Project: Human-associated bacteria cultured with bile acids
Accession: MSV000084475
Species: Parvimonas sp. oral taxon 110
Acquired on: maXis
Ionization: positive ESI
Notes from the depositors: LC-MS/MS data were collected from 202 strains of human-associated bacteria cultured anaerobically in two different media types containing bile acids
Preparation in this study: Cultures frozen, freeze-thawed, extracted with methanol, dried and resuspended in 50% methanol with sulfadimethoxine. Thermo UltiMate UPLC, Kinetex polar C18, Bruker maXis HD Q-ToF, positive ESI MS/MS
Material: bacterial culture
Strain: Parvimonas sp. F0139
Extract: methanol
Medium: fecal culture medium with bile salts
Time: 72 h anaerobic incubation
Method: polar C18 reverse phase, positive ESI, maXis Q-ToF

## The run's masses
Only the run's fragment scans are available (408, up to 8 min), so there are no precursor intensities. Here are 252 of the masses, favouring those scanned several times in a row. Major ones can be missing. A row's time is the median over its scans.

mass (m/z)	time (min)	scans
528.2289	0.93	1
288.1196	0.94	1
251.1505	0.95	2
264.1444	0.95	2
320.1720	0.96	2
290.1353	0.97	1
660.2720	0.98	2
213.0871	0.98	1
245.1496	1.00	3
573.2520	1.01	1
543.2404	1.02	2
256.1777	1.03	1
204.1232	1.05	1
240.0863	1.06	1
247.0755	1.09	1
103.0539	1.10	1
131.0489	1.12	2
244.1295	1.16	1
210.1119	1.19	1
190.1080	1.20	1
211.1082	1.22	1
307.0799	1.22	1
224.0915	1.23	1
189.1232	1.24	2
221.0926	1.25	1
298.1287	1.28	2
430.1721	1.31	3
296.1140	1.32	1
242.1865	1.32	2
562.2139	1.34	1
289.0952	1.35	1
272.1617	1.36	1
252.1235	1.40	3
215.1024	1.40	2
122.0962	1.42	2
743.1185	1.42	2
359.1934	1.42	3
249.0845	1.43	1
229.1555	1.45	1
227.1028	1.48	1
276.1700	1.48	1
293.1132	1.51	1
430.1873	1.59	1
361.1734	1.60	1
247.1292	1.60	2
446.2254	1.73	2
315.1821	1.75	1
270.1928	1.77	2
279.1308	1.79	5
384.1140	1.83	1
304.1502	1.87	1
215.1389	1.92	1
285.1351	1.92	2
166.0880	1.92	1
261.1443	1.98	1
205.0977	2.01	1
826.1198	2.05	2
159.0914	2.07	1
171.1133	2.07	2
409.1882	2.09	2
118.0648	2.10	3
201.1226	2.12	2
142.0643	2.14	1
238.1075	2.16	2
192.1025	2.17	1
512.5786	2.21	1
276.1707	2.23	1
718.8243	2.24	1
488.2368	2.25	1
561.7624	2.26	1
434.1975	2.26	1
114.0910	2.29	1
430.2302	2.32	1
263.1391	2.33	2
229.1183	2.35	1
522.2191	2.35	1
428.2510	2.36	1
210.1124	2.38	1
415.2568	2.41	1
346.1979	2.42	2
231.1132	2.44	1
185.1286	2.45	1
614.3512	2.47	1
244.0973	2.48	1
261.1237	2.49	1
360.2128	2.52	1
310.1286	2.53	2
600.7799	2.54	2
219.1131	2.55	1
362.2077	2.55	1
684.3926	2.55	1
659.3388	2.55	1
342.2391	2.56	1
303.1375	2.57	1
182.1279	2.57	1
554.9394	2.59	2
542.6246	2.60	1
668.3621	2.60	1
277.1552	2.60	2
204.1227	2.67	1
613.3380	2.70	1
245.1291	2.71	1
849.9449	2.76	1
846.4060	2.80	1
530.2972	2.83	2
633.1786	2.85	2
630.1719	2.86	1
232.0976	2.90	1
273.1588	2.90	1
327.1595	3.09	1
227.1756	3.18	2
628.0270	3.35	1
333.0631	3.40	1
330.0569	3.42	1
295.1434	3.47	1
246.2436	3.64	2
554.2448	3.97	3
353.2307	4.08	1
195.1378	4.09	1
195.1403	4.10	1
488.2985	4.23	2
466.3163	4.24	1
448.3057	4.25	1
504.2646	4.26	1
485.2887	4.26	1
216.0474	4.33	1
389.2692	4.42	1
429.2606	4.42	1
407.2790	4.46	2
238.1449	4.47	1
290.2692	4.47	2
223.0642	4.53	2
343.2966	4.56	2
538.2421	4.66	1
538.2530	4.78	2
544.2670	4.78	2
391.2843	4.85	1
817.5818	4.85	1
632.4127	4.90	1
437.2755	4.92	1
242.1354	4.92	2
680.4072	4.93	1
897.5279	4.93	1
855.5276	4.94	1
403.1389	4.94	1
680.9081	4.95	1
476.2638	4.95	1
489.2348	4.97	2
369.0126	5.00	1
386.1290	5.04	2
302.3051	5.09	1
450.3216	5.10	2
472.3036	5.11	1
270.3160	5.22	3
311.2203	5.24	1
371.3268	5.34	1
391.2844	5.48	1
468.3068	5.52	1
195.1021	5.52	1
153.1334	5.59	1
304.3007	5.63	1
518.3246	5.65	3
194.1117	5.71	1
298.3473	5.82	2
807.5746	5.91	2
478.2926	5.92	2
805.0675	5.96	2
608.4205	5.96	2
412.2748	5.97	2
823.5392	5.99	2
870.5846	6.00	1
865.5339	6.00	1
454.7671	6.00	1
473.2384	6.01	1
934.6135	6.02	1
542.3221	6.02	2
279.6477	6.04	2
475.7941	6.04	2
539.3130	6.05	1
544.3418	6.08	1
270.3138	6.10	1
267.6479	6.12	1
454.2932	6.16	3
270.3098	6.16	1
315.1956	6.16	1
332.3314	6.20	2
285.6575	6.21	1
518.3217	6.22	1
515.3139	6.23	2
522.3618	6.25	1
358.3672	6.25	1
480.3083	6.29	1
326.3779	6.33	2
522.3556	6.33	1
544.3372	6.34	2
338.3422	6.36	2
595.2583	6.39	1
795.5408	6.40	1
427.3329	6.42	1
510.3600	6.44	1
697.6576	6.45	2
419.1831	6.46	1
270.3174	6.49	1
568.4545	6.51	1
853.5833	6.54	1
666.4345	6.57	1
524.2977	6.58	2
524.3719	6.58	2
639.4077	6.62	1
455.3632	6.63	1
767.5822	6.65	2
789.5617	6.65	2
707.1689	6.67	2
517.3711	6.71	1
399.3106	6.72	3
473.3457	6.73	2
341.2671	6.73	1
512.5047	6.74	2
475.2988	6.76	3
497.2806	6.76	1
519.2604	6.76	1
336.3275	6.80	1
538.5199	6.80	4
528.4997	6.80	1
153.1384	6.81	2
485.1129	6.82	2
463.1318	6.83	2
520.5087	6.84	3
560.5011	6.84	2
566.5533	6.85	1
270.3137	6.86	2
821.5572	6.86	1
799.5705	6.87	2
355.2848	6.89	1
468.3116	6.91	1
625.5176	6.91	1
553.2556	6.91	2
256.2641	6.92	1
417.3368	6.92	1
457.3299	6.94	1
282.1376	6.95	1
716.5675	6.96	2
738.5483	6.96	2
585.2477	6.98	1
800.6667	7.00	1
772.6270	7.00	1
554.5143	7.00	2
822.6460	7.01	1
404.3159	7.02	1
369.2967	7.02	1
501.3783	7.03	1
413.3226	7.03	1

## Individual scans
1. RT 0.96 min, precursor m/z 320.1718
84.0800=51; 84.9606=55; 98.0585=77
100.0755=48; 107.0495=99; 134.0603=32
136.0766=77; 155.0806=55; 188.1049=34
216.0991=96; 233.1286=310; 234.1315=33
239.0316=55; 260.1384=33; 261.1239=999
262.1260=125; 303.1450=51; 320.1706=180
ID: Tentatively N=C(N)NCCCC1NC(=O)C(Cc2ccc(O)cc2)NC1=O or a related isomer (C15H21N5O3, [M+H]+). Confidence 0.64.
Annotated peaks: 320.1706 precursor; 303.1450 C15H19N4O3+ (NH3 lost); 261.1239 C14H17N2O3+ (CH5N3 lost); 233.1286 C13H17N2O2+ (C2H5N3O lost); 155.0806 C7H11N2O2+; 107.0495 C7H7O+; 100.0755 C5H10NO+; 84.0800 C5H10N+

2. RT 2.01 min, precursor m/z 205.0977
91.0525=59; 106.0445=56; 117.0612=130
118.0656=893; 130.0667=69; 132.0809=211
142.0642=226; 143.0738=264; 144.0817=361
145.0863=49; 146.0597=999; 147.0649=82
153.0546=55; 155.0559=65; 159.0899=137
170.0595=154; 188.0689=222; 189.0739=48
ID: [M+H]+ of C11H12N2O2, probably Tryptophan, NC(Cc1c[nH]c2ccccc12)C(=O)O. Confidence 0.76. Likely class: Indoles and derivatives. This scan alone may not settle the call.
Candidates for C11H12N2O2 [M+H]+, with the chance of each: Tryptophan, NC(Cc1c[nH]c2ccccc12)C(=O)O, p=0.76; other, p=0.24
Annotated peaks: 170.0595 C11H8NO+ (H2O + NH3 lost); 146.0597 C9H8NO+ (C2H5NO lost); 142.0642 C10H8N+ (CH5NO2 lost); 132.0809 C9H10N+ (C2H3NO2 lost); 118.0656 C8H8N+ (C3H5NO2 lost)

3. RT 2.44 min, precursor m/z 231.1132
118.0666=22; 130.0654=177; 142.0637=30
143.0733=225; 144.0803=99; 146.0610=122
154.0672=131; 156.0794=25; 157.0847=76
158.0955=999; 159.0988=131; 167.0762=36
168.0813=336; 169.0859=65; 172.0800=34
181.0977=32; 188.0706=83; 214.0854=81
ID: Tetrahydroharman-3-carboxylic acid, C13H14N2O2, [M+H]+, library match (level 2). SMILES CC1NC(C(=O)O)Cc2c1[nH]c1ccccc21.
Annotated peaks: 214.0854 C13H12NO2+ (NH3 lost); 188.0706 C11H10NO2+ (C2H5N lost); 168.0813 C12H10N+ (CH5NO2 lost); 158.0955 C11H12N+ (C2H3NO2 lost); 144.0803 C10H10N+ (C3H5NO2 lost); 143.0733 C10H9N+•; 130.0654 C9H8N+ indolylmethyl (quinolinium)

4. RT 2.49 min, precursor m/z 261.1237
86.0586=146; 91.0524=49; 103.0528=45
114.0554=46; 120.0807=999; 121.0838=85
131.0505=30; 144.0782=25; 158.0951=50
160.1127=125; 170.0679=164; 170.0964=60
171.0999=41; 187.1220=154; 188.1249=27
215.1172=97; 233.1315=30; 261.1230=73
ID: Tentatively cyclo(Phe-4-Hyp), O=C1C(Cc2ccccc2)N=C(O)C2CC(O)CN12 (C14H16N2O3, [M+H]+). Confidence 0.54.
Candidates for C14H16N2O3 [M+H]+, with the chance of each: cyclo(Phe-4-Hyp), O=C1C(Cc2ccccc2)N=C(O)C2CC(O)CN12, p=0.54; cyclo(-L-Phe-D-6-Hyp), O=C1C(Cc2ccccc2)N=C(O)C2(O)CCCN12, p=0.12; 3S-hydroxylcyclo(S-Pro-S-Phe), O=C1NC(Cc2ccccc2)C(=O)N2C(O)CCC12, p=0.07; O=C1NC(Cc2ccccc2)C(=O)N2CCC(O)C12, p=0.04; other, p=0.23
Annotated peaks: 261.1230 precursor; 215.1172 C13H15N2O+ (CH2O2 lost); 187.1220 C12H15N2+ (C2H2O3 lost); 170.0964 C12H12N+ (C2H5NO3 lost); 170.0679 C7H10N2O3+•; 158.0951 C11H12N+; 120.0807 C8H10N+; 114.0554 C5H8NO2+

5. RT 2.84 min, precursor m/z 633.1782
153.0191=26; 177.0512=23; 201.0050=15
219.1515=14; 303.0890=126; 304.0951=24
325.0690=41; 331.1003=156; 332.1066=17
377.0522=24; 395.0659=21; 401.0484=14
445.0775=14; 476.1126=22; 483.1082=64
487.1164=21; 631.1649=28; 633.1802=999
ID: [M+Na]+ of C28H34O15; probably Hesperidin, COc1ccc(C2CC(=O)c3c(O)cc(OC4OC(COC5OC(C)C(O)C(O)C5O)C(O)C(O)C4O)cc3O2)cc1O or a near isomer. Confidence 0.87.
Candidates for C28H34O15 [M+Na]+, with the chance of each: Hesperidin, COc1ccc(C2CC(=O)c3c(O)cc(OC4OC(COC5OC(C)C(O)C(O)C5O)C(O)C(O)C4O)cc3O2)cc1O, p=0.30; Neohesperidin, COc1ccc(C2CC(=O)c3c(O)cc(OC4OC(CO)C(O)C(O)C4OC4OC(C)C(O)C(O)C4O)cc3O2)cc1O, p=0.10; COc1cc(C2CC(=O)c3c(O)cc(OC4OC(CO)C(O)C(O)C4OC4OC(C)C(O)C(O)C4O)cc3O2)ccc1O, p=0.04; other, p=0.56
Annotated peaks: 633.1802 precursor; 483.1082 C19H24NaO13+; 445.0775 C21H17O11+; 177.0512 C8H10NaO3+

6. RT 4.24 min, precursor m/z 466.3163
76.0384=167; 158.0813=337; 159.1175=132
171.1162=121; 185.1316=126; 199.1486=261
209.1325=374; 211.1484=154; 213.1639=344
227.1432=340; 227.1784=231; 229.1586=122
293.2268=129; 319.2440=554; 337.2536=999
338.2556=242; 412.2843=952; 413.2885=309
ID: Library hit: glycocholic acid; C26H43NO6; [M+H]+; CC(CCC(O)=NCC(=O)O)C1CCC2C3C(O)CC4CC(O)CCC4(C)C3CC(O)C12C.
Annotated peaks: 412.2843 C26H38NO3+ (3 H2O lost); 337.2536 C24H33O+; 229.1586 C16H21O+; 227.1784 C17H23+; 227.1432 C16H19O+; 213.1639 C16H21+; 211.1484 C16H19+; 209.1325 C16H17+; 199.1486 C15H19+; 185.1316 C14H17+; 171.1162 C13H15+; 159.1175 C12H15+; 158.0813 C7H12NO3+

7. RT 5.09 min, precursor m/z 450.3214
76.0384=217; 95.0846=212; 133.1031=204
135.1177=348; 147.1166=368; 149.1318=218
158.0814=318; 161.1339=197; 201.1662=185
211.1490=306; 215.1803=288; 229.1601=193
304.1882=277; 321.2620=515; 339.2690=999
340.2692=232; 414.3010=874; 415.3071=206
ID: Level 3: C26H43NO5 | [M+H]+ | glycodeoxycholic acid or isomer | CC(CCC(=O)NCC(=O)O)C1CCC2C3CCC4CC(O)CCC4(C)C3CC(O)C12C.
Annotated peaks: 414.3010 C26H40NO3+ (2 H2O lost); 339.2690 C24H35O+; 321.2620 C17H37O5+; 158.0814 C7H12NO3+; 149.1318 C11H17+; 147.1166 C11H15+; 95.0846 C7H11+; 76.0384 C2H6NO2+

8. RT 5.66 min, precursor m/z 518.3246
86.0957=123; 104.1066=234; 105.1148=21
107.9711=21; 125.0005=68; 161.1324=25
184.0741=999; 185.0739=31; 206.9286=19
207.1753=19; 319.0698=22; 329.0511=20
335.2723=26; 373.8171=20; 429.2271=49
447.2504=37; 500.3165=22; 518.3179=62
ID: Level 3: LPC 18:3 | C26H48NO7P | [M+H]+.
Annotated peaks: 518.3179 precursor; 125.0005 C2H6O4P+; 104.1066 C5H14NO+; 86.0957 C5H12N+

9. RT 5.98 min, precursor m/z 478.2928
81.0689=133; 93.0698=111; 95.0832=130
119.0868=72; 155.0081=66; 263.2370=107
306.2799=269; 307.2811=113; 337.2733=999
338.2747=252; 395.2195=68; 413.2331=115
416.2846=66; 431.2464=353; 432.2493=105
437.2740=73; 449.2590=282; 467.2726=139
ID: Level 3: LPE 18:2 | C23H44NO7P | [M+H]+.
Annotated peaks: 413.2331 C21H36NO5P+•; 395.2195 C18H36O7P+ (C5H9N lost); 337.2733 C21H37O3+; 306.2799 C20H36NO+; 263.2370 C18H31O+; 93.0698 C7H9+; 81.0689 C6H9+

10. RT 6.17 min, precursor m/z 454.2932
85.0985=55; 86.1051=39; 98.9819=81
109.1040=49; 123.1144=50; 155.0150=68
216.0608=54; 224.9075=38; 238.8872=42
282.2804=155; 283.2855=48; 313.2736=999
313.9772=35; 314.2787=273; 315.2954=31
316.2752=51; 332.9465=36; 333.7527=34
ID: Fragments are those of a lysophosphatidylethanolamine. Mass fits LPE 16:0, C21H44NO7P, as [M+H]+.
Annotated peaks: 313.2736 C19H37O3+

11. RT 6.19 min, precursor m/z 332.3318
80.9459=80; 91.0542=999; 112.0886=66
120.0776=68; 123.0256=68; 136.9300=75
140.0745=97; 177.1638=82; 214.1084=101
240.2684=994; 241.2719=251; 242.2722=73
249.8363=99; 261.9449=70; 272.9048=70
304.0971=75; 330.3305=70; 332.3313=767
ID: [M]+ of C23H42N; probably Benzyl-dimethyl-tetradecylammonium, CCCCCCCCCCCCCC[N+](C)(C)Cc1ccccc1 or a near isomer. This scan alone may not settle the call. Confidence 0.83.
Candidates for C23H42N [M]+, with the chance of each: Benzyl-dimethyl-tetradecylammonium, CCCCCCCCCCCCCC[N+](C)(C)Cc1ccccc1, p=0.35; benzyl-dodecyl-methyl-propylazanium, CCCCCCCCCCCC[N+](C)(CCC)Cc1ccccc1, p=0.03; other, p=0.62
Annotated peaks: 332.3313 precursor; 240.2684 C16H34N+ (C7H8 lost); 177.1638 C13H21+; 91.0542 C7H7+

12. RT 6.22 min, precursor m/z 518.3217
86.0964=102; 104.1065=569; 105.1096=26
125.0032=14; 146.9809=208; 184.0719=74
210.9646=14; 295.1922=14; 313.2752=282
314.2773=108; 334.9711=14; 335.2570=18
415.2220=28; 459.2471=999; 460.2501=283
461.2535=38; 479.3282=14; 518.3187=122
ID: C24H50NO7P, [M+Na]+: LPC 16:0 or an isomer (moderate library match).
Annotated peaks: 518.3187 precursor; 459.2471 C21H41NaO7P+ (C3H9N lost); 415.2220 C19H37NaO6P+; 146.9809 C2H5NaO4P+; 104.1065 C5H14NO+; 86.0964 C5H12N+

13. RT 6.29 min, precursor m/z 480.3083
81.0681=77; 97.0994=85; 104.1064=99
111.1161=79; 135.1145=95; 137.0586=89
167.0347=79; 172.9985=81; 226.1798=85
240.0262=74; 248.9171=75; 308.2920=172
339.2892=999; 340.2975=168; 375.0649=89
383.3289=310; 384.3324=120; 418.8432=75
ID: Level 3: LPE 18:1 | C23H46NO7P | [M+H]+. The chain is known only by its carbons and double bonds.
Annotated peaks: 339.2892 C21H39O3+; 240.0262 C6H11NO7P+; 226.1798 C13H24NO2+; 172.9985 C6H6O4P+; 137.0586 C8H9O2+; 111.1161 C8H15+

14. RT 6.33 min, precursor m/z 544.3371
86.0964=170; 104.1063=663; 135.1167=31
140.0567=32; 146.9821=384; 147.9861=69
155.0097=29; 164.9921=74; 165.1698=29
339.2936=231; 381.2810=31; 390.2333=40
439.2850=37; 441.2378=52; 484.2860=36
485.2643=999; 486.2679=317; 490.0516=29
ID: [M+Na]+ of C26H52NO7P. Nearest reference: LPC 18:1; the fit is partial.
Annotated peaks: 485.2643 C23H43NaO7P+ (C3H9N lost); 441.2378 C21H39NaO6P+; 146.9821 C2H5NaO4P+; 135.1167 C10H15+; 104.1063 C5H14NO+; 86.0964 C5H12N+

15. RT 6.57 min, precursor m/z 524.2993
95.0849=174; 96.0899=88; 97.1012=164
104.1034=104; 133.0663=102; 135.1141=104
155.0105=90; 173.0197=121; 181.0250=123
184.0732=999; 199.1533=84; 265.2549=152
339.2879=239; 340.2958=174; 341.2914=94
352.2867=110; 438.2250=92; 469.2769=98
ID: A weak lead: LPS 18:1, C24H46NO9P, [M+H]+. Confidence 0.57.
Annotated peaks: 438.2250 C19H37NO8P+ (C5H10O lost); 339.2879 C21H39O3+; 184.0732 C5H15NO4P+; 181.0250 C5H10O5P+; 173.0197 C3H10O6P+; 155.0105 C3H8O5P+; 97.1012 C7H13+; 95.0849 C7H11+

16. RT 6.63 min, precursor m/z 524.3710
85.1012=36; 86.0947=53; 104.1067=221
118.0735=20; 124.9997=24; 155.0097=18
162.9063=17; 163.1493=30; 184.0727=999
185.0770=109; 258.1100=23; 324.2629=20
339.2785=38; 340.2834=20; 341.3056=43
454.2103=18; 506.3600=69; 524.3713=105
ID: lysophosphatidylcholine; LPC 18:0; C26H54NO7P; [M+H]+.
Annotated peaks: 524.3713 precursor; 506.3600 C26H53NO6P+ (H2O lost); 341.3056 C21H41O3+; 184.0727 C5H15NO4P+; 104.1067 C5H14NO+

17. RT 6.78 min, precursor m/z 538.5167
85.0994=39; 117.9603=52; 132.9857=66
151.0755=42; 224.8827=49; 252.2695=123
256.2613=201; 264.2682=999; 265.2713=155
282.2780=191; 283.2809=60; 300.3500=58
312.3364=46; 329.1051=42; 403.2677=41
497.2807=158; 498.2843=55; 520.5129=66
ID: Fragments are those of a ceramide. Mass fits Cer 18:1;O2/16:0, C34H67NO3, as [M+H]+.
Annotated peaks: 282.2780 C18H36NO+; 264.2682 C18H34N+; 252.2695 C17H34N+; 151.0755 C9H11O2+

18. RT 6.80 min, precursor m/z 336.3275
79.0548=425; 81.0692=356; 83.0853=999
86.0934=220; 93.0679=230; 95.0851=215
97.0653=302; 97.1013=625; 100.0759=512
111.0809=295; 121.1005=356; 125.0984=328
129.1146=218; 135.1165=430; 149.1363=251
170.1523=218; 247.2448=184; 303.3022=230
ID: A weak lead: FA 22:2 amide, C22H41NO, [M+H]+. This scan alone may not settle the call. Confidence 0.53.
Annotated peaks: 135.1165 C10H15+; 121.1005 C9H13+; 111.0809 C7H11O+; 100.0759 C5H10NO+; 97.1013 C7H13+; 97.0653 C6H9O+; 95.0851 C7H11+; 83.0853 C6H11+; 81.0692 C6H9+; 79.0548 C6H7+

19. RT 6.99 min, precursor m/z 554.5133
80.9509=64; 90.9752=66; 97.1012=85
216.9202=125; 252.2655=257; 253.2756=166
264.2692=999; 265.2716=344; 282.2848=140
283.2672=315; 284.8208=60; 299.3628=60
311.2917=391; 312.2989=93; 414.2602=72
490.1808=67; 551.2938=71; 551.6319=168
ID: Likely the lipid Cer 34:1;O3 (C34H67NO4, [M+H]+).

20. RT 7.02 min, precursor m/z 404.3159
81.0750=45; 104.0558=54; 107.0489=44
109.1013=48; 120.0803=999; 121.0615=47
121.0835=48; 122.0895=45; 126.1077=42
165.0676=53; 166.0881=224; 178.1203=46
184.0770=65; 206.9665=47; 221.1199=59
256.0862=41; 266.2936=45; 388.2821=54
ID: [M+H]+ of C25H41NO3; probably Phe-C16:0, CCCCCCCCCCCCCCCC(=O)NC(Cc1ccccc1)C(=O)O or a near isomer. Confidence 0.74.
Candidates for C25H41NO3 [M+H]+, with the chance of each: Phe-C16:0, CCCCCCCCCCCCCCCC(=O)NC(Cc1ccccc1)C(=O)O, p=0.45; PABA-C18:0, CCCCCCCCCCCCCCCCCC(=O)Nc1ccc(C(=O)O)cc1, p=0.11; other, p=0.44
Annotated peaks: 388.2821 C24H38NO3+ (CH4 lost); 120.0803 C8H10N+; 109.1013 C8H13+; 107.0489 C7H7O+

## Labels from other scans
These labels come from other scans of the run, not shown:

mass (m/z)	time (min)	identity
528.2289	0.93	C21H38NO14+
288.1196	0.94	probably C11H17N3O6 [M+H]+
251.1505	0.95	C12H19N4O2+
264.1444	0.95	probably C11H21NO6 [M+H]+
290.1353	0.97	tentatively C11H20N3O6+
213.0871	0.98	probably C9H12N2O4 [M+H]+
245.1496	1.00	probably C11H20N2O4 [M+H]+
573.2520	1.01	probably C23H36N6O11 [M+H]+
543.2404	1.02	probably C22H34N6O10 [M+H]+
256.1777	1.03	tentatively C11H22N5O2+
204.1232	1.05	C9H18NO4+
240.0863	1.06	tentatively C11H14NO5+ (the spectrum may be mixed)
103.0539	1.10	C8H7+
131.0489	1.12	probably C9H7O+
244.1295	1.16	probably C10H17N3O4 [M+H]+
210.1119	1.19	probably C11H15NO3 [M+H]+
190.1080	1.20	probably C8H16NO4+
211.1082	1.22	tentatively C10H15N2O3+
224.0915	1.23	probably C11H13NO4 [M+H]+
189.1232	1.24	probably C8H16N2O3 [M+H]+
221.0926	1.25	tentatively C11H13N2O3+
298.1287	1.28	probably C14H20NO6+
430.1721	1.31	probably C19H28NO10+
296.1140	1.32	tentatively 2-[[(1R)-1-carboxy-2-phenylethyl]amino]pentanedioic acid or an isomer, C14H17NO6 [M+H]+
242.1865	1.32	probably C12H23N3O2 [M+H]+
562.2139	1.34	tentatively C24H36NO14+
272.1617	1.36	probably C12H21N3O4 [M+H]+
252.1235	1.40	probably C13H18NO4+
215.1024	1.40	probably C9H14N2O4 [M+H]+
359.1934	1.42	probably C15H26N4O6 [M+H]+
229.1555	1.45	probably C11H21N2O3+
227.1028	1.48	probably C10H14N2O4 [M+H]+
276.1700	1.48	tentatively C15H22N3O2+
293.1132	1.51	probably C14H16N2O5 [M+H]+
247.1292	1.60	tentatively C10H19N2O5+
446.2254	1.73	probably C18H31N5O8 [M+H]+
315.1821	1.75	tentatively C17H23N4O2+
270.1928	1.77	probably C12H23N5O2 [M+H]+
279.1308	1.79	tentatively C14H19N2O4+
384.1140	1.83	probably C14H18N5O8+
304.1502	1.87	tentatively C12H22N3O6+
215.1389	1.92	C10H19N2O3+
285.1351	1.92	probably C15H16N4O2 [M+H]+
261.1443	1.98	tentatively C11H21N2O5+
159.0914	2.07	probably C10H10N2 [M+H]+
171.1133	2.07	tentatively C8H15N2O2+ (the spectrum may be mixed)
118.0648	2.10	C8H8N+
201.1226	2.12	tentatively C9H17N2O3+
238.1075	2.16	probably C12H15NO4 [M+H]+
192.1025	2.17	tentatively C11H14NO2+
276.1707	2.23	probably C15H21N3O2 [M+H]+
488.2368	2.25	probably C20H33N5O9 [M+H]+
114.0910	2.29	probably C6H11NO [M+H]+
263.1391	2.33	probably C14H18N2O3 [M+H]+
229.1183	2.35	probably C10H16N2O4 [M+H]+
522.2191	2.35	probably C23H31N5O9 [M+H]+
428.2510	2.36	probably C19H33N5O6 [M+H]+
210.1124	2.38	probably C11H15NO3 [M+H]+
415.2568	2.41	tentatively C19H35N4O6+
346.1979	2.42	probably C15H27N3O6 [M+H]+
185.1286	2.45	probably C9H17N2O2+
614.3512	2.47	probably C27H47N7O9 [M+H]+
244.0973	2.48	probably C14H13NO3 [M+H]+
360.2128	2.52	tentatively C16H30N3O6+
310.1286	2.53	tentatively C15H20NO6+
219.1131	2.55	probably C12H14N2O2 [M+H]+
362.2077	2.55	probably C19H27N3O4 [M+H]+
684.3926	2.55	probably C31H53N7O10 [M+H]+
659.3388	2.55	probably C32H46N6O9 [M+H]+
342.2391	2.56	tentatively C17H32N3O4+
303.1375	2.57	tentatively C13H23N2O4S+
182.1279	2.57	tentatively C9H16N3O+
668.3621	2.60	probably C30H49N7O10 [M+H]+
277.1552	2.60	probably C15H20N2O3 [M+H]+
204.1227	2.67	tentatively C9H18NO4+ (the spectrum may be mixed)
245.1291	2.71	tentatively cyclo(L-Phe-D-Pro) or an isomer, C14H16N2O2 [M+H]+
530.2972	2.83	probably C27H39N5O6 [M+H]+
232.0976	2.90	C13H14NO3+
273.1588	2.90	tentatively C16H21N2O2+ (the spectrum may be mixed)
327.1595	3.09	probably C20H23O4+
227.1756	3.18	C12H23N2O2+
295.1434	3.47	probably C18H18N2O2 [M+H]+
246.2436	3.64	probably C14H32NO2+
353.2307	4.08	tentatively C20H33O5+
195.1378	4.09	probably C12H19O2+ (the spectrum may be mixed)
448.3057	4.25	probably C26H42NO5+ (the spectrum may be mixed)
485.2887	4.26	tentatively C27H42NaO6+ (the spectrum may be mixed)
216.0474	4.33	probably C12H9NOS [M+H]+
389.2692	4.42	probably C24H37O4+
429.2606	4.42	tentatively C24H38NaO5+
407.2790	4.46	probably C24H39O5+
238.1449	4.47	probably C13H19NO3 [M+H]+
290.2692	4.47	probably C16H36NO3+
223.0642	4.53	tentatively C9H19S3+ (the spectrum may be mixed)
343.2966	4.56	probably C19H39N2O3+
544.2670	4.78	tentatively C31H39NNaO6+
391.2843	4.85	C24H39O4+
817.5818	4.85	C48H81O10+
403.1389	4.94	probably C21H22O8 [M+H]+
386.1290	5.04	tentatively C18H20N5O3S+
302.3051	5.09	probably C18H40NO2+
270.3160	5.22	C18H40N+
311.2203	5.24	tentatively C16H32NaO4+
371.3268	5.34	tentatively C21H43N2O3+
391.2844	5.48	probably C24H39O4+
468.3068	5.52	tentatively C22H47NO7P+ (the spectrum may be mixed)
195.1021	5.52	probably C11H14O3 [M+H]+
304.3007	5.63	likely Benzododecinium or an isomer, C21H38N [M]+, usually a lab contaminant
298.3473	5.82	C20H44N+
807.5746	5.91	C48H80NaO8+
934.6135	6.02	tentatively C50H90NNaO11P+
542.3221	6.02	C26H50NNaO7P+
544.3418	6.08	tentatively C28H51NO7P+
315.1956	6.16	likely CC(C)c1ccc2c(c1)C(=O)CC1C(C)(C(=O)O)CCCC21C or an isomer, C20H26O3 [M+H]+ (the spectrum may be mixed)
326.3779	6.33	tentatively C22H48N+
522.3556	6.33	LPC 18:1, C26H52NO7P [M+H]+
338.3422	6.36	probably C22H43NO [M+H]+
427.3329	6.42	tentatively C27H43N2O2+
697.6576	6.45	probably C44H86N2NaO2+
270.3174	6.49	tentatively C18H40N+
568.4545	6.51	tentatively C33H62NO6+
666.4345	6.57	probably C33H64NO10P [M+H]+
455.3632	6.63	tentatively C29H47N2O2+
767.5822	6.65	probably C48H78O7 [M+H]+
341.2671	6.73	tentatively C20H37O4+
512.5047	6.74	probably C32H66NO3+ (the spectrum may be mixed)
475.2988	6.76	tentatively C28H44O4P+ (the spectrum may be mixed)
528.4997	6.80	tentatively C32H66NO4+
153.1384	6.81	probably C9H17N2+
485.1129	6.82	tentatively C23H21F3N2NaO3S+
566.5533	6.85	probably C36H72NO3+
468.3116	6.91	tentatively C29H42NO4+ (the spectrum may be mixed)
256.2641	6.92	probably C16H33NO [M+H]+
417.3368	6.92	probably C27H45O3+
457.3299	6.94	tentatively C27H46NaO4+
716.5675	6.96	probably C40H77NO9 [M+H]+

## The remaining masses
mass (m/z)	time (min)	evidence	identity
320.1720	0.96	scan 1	tentatively N=C(N)NCCCC1NC(=O)C(Cc2ccc(O)cc2)NC1=O or an isomer, C15H21N5O3 [M+H]+
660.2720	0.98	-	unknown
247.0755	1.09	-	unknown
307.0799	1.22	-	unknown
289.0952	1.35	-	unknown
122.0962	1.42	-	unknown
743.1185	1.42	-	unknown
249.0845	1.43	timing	probably [M+Na]+ of the molecule that gives 227.1028 (C10H14N2O4)
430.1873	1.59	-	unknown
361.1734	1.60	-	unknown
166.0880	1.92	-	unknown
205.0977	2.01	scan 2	likely Tryptophan, C11H12N2O2 [M+H]+
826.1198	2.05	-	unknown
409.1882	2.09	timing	probably [2M+H]+ of the molecule that gives 205.0977 (likely Tryptophan)
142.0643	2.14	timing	probably [M+H-NH3]+ of the molecule that gives 159.0914 (C10H10N2)
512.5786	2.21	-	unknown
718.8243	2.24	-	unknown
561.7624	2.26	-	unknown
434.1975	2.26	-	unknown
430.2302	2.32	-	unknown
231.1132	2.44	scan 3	putatively Tetrahydroharman-3-carboxylic acid, C13H14N2O2 [M+H]+
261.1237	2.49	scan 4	tentatively cyclo(Phe-4-Hyp), C14H16N2O3 [M+H]+
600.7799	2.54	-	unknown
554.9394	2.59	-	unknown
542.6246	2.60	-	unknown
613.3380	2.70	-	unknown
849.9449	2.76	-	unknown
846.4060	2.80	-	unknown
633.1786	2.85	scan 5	likely Hesperidin or an isomer, C28H34O15 [M+Na]+
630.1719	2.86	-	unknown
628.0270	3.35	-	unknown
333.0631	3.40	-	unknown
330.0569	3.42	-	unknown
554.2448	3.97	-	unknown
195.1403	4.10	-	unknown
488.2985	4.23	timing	probably [M+Na]+ of the molecule that gives 466.3163 (putatively glycocholic acid)
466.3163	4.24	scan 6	putatively glycocholic acid, C26H43NO6 [M+H]+
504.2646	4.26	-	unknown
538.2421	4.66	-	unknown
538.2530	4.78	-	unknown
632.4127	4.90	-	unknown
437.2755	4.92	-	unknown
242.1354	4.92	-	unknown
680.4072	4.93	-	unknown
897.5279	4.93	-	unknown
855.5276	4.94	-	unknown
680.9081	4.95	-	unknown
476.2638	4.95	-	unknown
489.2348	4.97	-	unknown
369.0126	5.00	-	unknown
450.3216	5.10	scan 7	tentatively glycodeoxycholic acid or an isomer, C26H43NO5 [M+H]+
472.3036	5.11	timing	probably [M+Na]+ of the molecule that gives 450.3216 (tentatively glycodeoxycholic acid or an isomer)
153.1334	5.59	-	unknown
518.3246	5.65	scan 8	LPC 18:3, C26H48NO7P [M+H]+
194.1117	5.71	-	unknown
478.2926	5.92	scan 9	LPE 18:2, C23H44NO7P [M+H]+
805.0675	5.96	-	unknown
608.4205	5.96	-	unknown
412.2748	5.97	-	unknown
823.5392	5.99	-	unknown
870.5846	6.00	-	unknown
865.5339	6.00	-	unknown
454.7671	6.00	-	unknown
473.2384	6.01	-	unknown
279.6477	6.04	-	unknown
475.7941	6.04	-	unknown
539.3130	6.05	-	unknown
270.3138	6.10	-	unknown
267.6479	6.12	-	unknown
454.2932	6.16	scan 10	LPE 16:0, C21H44NO7P [M+H]+
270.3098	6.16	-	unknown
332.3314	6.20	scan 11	likely Benzyl-dimethyl-tetradecylammonium or an isomer, C23H42N [M]+, usually a lab contaminant
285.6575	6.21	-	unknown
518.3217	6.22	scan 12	tentatively LPC 16:0 or an isomer, C24H50NO7P [M+Na]+
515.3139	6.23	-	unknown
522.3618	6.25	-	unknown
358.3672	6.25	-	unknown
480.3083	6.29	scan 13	LPE 18:1, C23H46NO7P [M+H]+
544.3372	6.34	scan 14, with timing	probably [M+Na]+ of the molecule that gives 522.3556 (LPC 18:1)
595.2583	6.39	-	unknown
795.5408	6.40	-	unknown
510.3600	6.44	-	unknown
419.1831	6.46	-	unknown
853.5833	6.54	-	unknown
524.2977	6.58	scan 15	tentatively LPS 18:1, C24H46NO9P [M+H]+
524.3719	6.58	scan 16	LPC 18:0, C26H54NO7P [M+H]+
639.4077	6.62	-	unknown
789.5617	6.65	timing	probably [M+Na]+ of the molecule that gives 767.5822 (C48H78O7)
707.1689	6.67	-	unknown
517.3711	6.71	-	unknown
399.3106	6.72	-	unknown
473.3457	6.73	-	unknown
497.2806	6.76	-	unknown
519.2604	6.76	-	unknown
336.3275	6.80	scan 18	tentatively FA 22:2 amide, C22H41NO [M+H]+, usually a lab contaminant
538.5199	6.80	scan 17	Cer 18:1;O2/16:0, C34H67NO3 [M+H]+
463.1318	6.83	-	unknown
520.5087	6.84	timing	probably [M+H-H2O]+ of the molecule that gives 538.5199 (Cer 18:1;O2/16:0)
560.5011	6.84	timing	probably [M+Na]+ of the molecule that gives 538.5199 (Cer 18:1;O2/16:0)
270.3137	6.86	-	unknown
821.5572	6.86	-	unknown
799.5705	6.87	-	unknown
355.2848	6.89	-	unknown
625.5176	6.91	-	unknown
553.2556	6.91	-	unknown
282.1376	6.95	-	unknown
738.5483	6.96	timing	probably [M+Na]+ of the molecule that gives 716.5675 (C40H77NO9)
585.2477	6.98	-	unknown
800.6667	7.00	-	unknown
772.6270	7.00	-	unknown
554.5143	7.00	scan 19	likely Cer 34:1;O3, C34H67NO4 [M+H]+
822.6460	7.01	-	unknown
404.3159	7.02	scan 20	likely Phe-C16:0 or an isomer, C25H41NO3 [M+H]+
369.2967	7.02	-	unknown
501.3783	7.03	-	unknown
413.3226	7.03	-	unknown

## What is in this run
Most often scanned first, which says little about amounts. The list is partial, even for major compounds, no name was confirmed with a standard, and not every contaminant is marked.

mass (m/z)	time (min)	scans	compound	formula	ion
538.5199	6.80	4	Cer 18:1;O2/16:0	C34H67NO3	[M+H]+
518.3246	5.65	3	LPC 18:3	C26H48NO7P	[M+H]+
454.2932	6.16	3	LPE 16:0	C21H44NO7P	[M+H]+
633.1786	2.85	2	likely Hesperidin or an isomer	C28H34O15	[M+Na]+
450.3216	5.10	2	tentatively glycodeoxycholic acid or an isomer	C26H43NO5	[M+H]+
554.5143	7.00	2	likely Cer 34:1;O3	C34H67NO4	[M+H]+
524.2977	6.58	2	tentatively LPS 18:1	C24H46NO9P	[M+H]+
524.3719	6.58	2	LPC 18:0	C26H54NO7P	[M+H]+
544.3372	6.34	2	LPC 18:1	C26H52NO7P	probably [M+Na]+
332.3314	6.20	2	likely Benzyl-dimethyl-tetradecylammonium or an isomer, usually a lab contaminant	C23H42N	[M]+
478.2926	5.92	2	LPE 18:2	C23H44NO7P	[M+H]+
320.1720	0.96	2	tentatively N=C(N)NCCCC1NC(=O)C(Cc2ccc(O)cc2)NC1=O or an isomer	C15H21N5O3	[M+H]+
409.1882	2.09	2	likely Tryptophan	C11H12N2O2	probably [2M+H]+
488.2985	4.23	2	putatively glycocholic acid	C26H43NO6	probably [M+Na]+
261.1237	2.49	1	tentatively cyclo(Phe-4-Hyp)	C14H16N2O3	[M+H]+
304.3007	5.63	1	likely Benzododecinium or an isomer, usually a lab contaminant	C21H38N	[M]+
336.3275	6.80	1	tentatively FA 22:2 amide, usually a lab contaminant	C22H41NO	[M+H]+
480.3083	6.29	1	LPE 18:1	C23H46NO7P	[M+H]+
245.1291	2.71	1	tentatively cyclo(L-Phe-D-Pro) or an isomer	C14H16N2O2	[M+H]+
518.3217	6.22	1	tentatively LPC 16:0 or an isomer	C24H50NO7P	[M+Na]+
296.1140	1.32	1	tentatively 2-[[(1R)-1-carboxy-2-phenylethyl]amino]pentanedioic acid or an isomer	C14H17NO6	[M+H]+
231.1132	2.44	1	putatively Tetrahydroharman-3-carboxylic acid	C13H14N2O2	[M+H]+
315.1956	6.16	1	likely CC(C)c1ccc2c(c1)C(=O)CC1C(C)(C(=O)O)CCCC21C or an isomer (the spectrum may be mixed)	C20H26O3	[M+H]+
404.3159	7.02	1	likely Phe-C16:0 or an isomer	C25H41NO3	[M+H]+